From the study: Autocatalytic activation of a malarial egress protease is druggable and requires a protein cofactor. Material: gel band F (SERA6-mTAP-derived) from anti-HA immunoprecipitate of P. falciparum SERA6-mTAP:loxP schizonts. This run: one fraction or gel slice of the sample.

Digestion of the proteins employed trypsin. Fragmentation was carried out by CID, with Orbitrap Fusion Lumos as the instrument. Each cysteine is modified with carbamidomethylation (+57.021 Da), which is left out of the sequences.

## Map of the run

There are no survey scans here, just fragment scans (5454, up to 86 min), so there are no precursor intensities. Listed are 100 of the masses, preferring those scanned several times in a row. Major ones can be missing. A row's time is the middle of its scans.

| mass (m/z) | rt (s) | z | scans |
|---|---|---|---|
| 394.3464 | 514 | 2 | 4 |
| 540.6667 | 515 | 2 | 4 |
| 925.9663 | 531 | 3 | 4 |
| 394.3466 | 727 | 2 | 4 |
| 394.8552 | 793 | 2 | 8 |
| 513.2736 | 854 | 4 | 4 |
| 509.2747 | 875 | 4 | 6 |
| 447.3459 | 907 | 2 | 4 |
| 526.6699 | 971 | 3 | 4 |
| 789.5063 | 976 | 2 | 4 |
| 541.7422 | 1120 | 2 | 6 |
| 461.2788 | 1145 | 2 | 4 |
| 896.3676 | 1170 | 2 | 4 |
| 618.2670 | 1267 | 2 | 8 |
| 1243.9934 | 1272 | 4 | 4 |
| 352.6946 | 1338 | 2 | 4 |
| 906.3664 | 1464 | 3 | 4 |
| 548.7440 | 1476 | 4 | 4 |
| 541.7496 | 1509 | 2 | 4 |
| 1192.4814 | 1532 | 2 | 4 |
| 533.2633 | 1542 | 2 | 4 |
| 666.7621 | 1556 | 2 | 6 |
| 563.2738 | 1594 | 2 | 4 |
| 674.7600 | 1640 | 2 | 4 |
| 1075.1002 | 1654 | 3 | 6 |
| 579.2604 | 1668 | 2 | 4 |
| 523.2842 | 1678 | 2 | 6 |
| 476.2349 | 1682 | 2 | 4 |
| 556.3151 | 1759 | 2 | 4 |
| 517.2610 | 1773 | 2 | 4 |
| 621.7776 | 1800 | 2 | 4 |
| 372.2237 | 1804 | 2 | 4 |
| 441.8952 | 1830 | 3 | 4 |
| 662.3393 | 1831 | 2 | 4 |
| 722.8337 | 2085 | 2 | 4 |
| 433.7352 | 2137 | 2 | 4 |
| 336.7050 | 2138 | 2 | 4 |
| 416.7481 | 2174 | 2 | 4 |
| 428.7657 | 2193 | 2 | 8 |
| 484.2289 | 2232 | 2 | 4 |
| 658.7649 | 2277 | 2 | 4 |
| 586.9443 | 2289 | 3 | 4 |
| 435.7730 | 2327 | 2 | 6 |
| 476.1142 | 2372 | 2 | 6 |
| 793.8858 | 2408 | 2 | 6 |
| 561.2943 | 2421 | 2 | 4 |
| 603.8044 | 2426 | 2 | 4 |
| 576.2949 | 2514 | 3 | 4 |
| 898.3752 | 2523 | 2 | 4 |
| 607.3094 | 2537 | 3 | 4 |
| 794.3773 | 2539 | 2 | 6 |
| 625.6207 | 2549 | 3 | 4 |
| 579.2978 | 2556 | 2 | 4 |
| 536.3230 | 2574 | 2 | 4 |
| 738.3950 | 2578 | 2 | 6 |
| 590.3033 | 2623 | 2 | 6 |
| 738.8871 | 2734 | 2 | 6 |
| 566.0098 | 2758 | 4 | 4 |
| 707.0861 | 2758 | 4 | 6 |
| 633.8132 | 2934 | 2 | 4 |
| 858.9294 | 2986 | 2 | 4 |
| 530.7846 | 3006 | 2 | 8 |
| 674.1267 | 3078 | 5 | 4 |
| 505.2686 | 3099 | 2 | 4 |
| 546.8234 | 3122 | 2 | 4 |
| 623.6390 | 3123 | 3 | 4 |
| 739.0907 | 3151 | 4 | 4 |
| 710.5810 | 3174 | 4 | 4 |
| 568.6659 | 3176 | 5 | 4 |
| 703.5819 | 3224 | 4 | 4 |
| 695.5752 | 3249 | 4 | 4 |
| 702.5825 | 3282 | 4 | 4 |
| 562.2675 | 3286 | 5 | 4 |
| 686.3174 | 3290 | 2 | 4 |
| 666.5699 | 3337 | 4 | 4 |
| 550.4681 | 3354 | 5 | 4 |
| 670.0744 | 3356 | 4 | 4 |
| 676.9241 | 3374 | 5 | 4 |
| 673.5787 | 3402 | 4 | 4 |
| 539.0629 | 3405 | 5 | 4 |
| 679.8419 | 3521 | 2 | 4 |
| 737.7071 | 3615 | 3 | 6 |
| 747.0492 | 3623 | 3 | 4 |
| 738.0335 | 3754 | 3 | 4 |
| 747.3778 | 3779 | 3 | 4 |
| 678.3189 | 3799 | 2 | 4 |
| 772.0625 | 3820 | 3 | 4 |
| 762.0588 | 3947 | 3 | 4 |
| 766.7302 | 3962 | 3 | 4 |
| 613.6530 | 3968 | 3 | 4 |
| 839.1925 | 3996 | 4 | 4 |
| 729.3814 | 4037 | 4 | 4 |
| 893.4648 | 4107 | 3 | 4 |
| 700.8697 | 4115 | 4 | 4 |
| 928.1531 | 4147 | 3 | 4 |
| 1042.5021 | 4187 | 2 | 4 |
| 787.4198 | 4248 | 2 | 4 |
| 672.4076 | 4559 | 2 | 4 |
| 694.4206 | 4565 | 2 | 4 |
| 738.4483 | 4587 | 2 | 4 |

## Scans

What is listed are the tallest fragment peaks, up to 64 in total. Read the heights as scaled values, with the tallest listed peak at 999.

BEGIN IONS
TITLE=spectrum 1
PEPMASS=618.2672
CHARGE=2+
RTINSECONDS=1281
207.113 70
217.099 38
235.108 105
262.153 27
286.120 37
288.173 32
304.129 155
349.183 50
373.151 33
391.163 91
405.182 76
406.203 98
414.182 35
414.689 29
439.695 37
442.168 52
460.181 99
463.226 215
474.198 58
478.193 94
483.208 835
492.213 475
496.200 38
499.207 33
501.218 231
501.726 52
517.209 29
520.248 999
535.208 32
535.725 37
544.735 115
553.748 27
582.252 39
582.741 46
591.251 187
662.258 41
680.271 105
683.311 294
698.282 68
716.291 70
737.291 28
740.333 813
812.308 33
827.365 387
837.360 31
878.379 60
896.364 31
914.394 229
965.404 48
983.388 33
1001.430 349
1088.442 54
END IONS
Candidates:
* FSSSSGYGGGSSR, 99%
Assigned peaks: {"y6": 520.25, "y8": 740.33, "y11-H2O++": 492.21, "y9": 827.37, "y11": 1001.43, "y7": 683.31, "y11++": 501.22, "y10": 914.39, "y5": 463.23, "b3-H2O": 304.13, "y12++": 544.74, "b2": 235.11, "y4": 406.20, "b5-H2O": 478.19, "b4-H2O": 391.16, "y9-H2O++": 405.18, "a2": 207.11, "b7": 716.29, "b7-H2O": 698.28, "y3": 349.18, "b5": 496.20, "b2-H2O": 217.10, "y12-H2O++": 535.73, "y9++": 414.18, "b6-H2O": 535.21, "y2": 262.15}

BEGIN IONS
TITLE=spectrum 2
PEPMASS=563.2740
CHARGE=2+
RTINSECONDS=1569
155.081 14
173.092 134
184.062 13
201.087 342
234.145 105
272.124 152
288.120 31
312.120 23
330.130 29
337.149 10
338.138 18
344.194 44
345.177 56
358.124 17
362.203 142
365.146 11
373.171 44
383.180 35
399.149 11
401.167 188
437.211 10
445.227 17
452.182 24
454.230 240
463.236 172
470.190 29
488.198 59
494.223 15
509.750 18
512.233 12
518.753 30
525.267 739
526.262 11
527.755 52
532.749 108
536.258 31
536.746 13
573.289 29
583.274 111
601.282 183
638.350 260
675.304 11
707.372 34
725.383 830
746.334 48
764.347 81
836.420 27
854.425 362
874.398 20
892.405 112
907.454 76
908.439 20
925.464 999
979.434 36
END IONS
Candidates:
* AEAESLYQSK, 99%
Assigned peaks: {"y8": 925.46, "y6": 725.38, "y4": 525.27, "y7": 854.43, "b2": 201.09, "y5": 638.35, "y8-H2O++": 454.23, "b4": 401.17, "b6": 601.28, "y8++": 463.24, "b3": 272.12, "y3": 362.20, "a2": 173.09, "b8": 892.41, "b6-H2O": 583.27, "y2": 234.15, "b7": 764.35, "y8-H2O": 907.45, "b5": 488.20, "y3-NH3": 345.18, "y9++": 527.76, "b7-H2O": 746.33, "a4": 373.17, "y3-H2O": 344.19, "b9": 979.43, "y6-H2O": 707.37, "internal AES": 288.12, "y9-H2O++": 518.75, "a6": 573.29, "internal EAE": 330.13, "b5-H2O": 470.19, "y7-H2O": 836.42, "internal EAE-H2O": 312.12, "y8-NH3": 908.44, "b8-H2O": 874.40}

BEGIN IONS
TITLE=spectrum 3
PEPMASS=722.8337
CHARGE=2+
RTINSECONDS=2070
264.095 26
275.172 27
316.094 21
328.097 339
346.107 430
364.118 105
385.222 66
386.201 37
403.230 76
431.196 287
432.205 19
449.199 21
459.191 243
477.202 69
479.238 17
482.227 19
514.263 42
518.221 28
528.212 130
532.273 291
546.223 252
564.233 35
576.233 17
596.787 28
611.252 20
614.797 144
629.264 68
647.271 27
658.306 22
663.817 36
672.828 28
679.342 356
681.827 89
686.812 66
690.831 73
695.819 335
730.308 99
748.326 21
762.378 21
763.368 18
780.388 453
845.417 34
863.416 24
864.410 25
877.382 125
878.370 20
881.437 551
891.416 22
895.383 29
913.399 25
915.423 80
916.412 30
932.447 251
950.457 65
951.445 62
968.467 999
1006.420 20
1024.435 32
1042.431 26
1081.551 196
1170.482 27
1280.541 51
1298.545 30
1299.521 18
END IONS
Candidates:
* ESM[+15.9949]ISTTFEQQK, 99%
Assigned peaks: {"y8": 968.47, "y7": 881.44, "y6": 780.39, "b3-H2O": 346.11, "y5": 679.34, "y4": 532.27, "b5-H2O": 546.22, "b4-H2O": 459.19, "y9": 1081.55, "y10++": 614.80, "b3": 364.12, "y3": 403.23, "p-CH4SO++": 690.83, "b4": 477.20, "y3-H2O": 385.22, "y8-H2O": 950.46, "y8-NH3": 951.45, "b11-H2O": 1280.54, "y4-H2O": 514.26, "y3-NH3": 386.20, "b5": 564.23, "b9-H2O": 1024.44, "b11": 1298.55, "b8-H2O": 895.38, "b6-H2O": 647.27, "y2": 275.17, "b9": 1042.43, "b8": 913.40, "y7-NH3": 864.41, "y11++": 658.31, "y6-H2O": 762.38, "y6-NH3": 763.37}

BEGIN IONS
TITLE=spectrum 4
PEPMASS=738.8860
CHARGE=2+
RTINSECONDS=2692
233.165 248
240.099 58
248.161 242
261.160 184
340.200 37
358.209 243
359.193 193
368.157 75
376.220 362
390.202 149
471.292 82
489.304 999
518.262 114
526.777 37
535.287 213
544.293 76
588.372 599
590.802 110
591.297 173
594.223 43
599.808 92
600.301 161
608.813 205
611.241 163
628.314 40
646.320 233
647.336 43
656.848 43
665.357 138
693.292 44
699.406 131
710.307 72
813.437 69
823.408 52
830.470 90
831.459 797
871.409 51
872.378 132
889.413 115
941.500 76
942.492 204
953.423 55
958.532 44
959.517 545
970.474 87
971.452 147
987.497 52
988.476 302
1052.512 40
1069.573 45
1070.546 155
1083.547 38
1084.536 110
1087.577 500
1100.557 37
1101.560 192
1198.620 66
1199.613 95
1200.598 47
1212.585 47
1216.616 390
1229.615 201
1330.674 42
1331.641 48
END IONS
Candidates:
* FLEQQNQVLETK, 99%
Assigned peaks: {"y7": 831.46, "y8": 959.52, "y9": 1087.58, "y10": 1216.62, "a2": 233.17, "y2": 248.16, "b5": 646.32, "y9-H2O++": 535.29, "y10++": 608.81, "y8-NH3": 942.49, "b10": 1229.62, "y3-H2O": 359.19, "b2": 261.16, "y10-NH3++": 600.30, "y9-NH3": 1070.55, "b3": 390.20, "y11++": 665.36, "y6-H2O": 699.41, "b4": 518.26, "y10-H2O isotope": 1199.61, "y10-H2O++": 599.81, "b8-NH3": 970.47, "y9++": 544.29, "y8-H2O": 941.50, "y10-H2O": 1198.62, "b8": 987.50, "b10-NH3": 1212.59, "y9-H2O": 1069.57, "y11-NH3++": 656.85, "b11": 1330.67, "b5-H2O": 628.31, "b9-NH3": 1083.55}

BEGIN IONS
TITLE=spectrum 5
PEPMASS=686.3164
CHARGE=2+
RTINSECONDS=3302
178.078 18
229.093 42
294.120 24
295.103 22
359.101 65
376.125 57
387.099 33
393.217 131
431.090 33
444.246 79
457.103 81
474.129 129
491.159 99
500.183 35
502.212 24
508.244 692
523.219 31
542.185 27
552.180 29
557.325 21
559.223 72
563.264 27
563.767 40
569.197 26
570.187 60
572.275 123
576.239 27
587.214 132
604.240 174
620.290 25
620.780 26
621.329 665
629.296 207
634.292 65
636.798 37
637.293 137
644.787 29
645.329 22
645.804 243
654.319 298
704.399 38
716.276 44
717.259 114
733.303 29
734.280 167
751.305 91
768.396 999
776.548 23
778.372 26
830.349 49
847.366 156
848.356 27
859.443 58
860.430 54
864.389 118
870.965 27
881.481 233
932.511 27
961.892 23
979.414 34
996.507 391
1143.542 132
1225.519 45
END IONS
Candidates:
* NNM[+15.9949]DLFIDM[+15.9949]VK, 99%
Assigned peaks: {"y6": 768.40, "y4": 508.24, "y5": 621.33, "y8": 996.51, "p-CH4SO++": 654.32, "y7": 881.48, "y10++": 629.30, "b5": 604.24, "b6-NH3": 734.28, "b7-NH3": 847.37, "y9": 1143.54, "b5-NH3": 587.21, "y3": 393.22, "b4-NH3": 474.13, "y9++": 572.28, "b7": 864.39, "b4": 491.16, "b6": 751.31, "y4-CH4SO": 444.25, "b3-NH3": 359.10, "b3": 376.13, "b10": 1225.52, "b2": 229.09, "y9-NH3++": 563.77, "y6-CH4SO": 704.40, "b8": 979.41, "internal M[+15.9949]DLF": 523.22, "b6-H2O": 733.30, "y8-CH4SO": 932.51, "y9-H2O++": 563.26, "y10-NH3++": 620.78, "y10-H2O++": 620.29, "y5-CH4SO": 557.33}

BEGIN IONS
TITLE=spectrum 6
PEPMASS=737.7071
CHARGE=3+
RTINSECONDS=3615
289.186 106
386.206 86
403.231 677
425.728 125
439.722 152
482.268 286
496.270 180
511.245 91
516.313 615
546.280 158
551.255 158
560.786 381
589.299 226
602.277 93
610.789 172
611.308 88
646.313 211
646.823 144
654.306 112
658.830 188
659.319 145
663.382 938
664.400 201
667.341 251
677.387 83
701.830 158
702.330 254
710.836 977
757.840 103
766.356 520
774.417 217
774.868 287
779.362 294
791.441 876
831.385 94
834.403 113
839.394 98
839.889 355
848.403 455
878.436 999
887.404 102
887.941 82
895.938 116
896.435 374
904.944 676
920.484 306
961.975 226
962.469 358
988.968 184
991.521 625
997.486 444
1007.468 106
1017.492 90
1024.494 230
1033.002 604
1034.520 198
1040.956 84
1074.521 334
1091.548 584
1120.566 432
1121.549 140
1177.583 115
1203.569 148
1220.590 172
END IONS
Candidates:
* LGEHNIDVLEGNEQFINAAK, 99%
Assigned peaks: {"b8": 878.44, "b13++": 710.84, "y6": 663.38, "y7": 791.44, "y4": 403.23, "b16++": 904.94, "b9": 991.52, "y5": 516.31, "b19++": 1033.00, "y10": 1091.55, "b14-NH3++": 766.36, "b15++": 848.40, "b18++": 997.49, "b10": 1120.57, "b10++": 560.79, "b16-NH3++": 896.44, "b17++ isotope": 962.47, "b15-NH3++": 839.89, "y10-NH3": 1074.52, "y8": 920.48, "b7": 779.36, "b14++": 774.87, "b13-NH3++": 702.33, "y12++": 667.34, "b19-NH3++": 1024.49, "b11++": 589.30, "b17++": 961.98, "y7-NH3": 774.42, "b12++": 646.31, "y9": 1034.52, "y12-NH3++": 658.83, "b18-NH3++": 988.97, "b9++": 496.27, "y11": 1220.59, "y10++": 546.28, "b5": 551.26, "b13-H2O++": 701.83, "b8++": 439.72, "y11-NH3": 1203.57, "b16-H2O++": 895.94, "b11": 1177.58, "y3": 289.19, "b15-H2O++": 839.39, "y9-NH3": 1017.49, "y4-NH3": 386.21}

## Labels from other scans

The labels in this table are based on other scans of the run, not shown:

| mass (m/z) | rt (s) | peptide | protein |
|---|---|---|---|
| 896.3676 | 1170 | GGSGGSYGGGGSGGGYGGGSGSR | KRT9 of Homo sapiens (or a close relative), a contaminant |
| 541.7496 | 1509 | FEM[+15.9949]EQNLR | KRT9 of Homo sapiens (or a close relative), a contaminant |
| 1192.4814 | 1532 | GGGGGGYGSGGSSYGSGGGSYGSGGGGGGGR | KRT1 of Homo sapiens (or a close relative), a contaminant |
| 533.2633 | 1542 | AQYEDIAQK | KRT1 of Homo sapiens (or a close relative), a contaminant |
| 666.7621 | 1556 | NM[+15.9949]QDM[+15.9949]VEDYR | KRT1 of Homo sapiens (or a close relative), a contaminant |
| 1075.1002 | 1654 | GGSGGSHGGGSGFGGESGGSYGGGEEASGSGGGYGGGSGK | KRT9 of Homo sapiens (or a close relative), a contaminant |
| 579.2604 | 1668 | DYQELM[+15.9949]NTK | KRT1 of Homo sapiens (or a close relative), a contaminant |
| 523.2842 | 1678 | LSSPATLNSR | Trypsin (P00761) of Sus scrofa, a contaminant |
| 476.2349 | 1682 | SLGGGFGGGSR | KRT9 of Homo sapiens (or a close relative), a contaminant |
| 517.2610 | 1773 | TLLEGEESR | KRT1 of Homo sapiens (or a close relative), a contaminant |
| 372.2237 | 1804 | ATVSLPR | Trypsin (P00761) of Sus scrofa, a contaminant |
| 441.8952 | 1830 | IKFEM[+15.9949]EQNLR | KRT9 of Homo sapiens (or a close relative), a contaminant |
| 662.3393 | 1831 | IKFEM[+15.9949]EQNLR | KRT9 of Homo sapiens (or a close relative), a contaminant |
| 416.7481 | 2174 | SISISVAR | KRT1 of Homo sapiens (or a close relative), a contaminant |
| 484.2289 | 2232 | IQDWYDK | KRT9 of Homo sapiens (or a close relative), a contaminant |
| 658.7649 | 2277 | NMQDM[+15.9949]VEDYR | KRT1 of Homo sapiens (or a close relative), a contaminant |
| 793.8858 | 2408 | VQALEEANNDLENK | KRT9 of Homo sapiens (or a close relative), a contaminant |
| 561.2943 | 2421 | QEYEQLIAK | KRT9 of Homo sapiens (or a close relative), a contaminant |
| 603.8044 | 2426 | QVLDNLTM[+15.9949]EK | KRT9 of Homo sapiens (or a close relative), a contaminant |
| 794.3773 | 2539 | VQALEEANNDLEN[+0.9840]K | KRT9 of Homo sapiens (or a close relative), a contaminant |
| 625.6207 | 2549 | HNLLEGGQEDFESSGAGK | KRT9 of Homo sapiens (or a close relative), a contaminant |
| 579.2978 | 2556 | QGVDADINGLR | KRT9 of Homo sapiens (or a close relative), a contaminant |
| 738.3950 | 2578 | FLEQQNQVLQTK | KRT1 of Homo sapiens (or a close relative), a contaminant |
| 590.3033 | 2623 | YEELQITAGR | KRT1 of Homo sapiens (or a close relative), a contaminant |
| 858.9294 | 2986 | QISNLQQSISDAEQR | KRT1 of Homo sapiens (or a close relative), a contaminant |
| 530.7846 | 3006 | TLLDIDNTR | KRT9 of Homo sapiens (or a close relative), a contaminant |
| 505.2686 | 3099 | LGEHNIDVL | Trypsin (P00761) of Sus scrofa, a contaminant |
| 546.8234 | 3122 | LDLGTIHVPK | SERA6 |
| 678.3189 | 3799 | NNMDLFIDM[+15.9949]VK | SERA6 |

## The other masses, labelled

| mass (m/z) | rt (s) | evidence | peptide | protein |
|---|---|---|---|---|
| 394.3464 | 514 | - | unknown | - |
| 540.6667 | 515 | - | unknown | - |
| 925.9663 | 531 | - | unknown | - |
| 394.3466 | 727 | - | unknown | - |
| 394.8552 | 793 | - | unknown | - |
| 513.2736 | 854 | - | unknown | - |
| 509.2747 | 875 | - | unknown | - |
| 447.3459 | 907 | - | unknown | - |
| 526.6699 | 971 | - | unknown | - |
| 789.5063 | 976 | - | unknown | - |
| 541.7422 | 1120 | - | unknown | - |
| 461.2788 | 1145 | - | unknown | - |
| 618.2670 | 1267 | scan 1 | FSSSSGYGGGSSR | KRT9 of Homo sapiens (or a close relative), a contaminant |
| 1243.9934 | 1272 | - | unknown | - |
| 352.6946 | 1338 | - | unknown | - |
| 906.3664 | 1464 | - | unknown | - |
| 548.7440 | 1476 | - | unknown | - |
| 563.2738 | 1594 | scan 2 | AEAESLYQSK | KRT1 of Homo sapiens (or a close relative), a contaminant |
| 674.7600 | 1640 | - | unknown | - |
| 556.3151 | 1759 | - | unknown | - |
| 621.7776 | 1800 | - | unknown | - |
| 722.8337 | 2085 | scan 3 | ESM[+15.9949]ISTTFEQQK | Rhoptry-associated protein 1 (Q8ILZ1) |
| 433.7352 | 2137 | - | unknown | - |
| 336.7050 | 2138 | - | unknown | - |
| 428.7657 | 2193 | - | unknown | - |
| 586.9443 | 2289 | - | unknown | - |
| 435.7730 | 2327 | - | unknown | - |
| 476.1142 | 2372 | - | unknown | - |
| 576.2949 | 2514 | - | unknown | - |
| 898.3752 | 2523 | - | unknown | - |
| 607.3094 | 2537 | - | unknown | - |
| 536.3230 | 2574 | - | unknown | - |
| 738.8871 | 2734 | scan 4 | FLEQQNQVLETK | - |
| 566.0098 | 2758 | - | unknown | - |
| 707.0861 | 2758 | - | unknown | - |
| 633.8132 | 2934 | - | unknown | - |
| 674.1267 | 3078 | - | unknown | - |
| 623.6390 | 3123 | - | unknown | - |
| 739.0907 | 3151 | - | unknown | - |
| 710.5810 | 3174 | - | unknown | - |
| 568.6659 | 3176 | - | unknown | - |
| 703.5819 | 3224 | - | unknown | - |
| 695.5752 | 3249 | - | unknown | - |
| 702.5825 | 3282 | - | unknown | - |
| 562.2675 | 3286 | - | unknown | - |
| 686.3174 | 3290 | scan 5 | NNM[+15.9949]DLFIDM[+15.9949]VK | SERA6 |
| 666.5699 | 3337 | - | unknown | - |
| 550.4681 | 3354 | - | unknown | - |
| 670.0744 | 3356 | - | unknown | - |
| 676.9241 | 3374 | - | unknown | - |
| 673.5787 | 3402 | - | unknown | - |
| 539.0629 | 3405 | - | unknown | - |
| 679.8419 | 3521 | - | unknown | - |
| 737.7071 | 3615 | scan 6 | LGEHNIDVLEGNEQFINAAK | Trypsin (P00761) of Sus scrofa, a contaminant |
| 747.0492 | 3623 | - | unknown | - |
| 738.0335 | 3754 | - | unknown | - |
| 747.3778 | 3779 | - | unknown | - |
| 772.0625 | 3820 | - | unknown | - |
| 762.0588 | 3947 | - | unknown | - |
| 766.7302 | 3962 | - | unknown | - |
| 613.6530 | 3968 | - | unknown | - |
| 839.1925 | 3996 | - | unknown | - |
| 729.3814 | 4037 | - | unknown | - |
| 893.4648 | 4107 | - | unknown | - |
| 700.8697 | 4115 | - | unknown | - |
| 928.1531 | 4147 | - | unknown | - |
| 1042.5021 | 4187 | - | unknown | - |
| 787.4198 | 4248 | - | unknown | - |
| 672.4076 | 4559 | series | likely an ethoxylated polymer, in a series with steps of C2H4O | - |
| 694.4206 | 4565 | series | likely an ethoxylated polymer, in a series with steps of C2H4O | - |
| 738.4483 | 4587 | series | likely an ethoxylated polymer, in a series with steps of C2H4O | - |

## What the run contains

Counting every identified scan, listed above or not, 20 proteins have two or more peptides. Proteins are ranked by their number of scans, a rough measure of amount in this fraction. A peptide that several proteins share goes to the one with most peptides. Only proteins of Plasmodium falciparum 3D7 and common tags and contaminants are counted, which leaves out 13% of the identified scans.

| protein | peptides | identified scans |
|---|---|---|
| Keratin, type I cytoskeletal 9 (KRT9, P35527, Homo sapiens), a common contaminant | 121 | 331 |
| Keratin, type II cytoskeletal 1 (KRT1, P04264, Homo sapiens), a common contaminant | 96 | 261 |
| Trypsin (P00761, Sus scrofa), a common contaminant | 52 | 164 |
| Serine-repeat antigen protein 6 (SERA6, Q9TY96) | 56 | 135 |
| Rhoptry-associated protein 1 (PF3D7_1410400, Q8ILZ1) | 30 | 74 |
| Keratin, type II cytoskeletal 2 epidermal (KRT2, P35908, Homo sapiens), a common contaminant | 24 | 54 |
| Keratin, type I cytoskeletal 14 (KRT14, P02533, Homo sapiens), a common contaminant | 21 | 41 |
| Keratin, type I cytoskeletal 10 (KRT10, P13645, Homo sapiens), a common contaminant | 18 | 37 |
| Keratin, type II cytoskeletal 6A (KRT6A, P02538, Homo sapiens), a common contaminant | 18 | 36 |
| MSP7-like protein (PF3D7_1334500, Q8IDY3) | 16 | 35 |
| ABC transporter E family member 1, putative (PF3D7_1368200, Q8I6Z4) | 16 | 29 |
| Albumin (ALB, P02769, Bos taurus), a common contaminant | 11 | 21 |
| Uncharacterized protein (PF3D7_0113200, B9ZSJ1) | 11 | 21 |
| Keratin, type II cytoskeletal 5 (KRT5, P13647, Homo sapiens), a common contaminant | 9 | 18 |
| Keratin, type I cytoskeletal 16 (KRT16, P08779, Homo sapiens), a common contaminant | 6 | 11 |
| Hornerin (HRNR, Q86YZ3, Homo sapiens), a common contaminant | 4 | 8 |
| Keratin, type II cytoskeletal 6B (KRT6B, P04259, Homo sapiens), a common contaminant | 3 | 6 |
| Parasite-infected erythrocyte surface protein (PF3D7_0501200, Q8I488) | 3 | 5 |
| Merozoite surface protein 9 (MSP9, Q8I5D2) | 2 | 3 |
| Membrane associated histidine-rich protein 1 (PF3D7_1370300, C0H5L9) | 2 | 3 |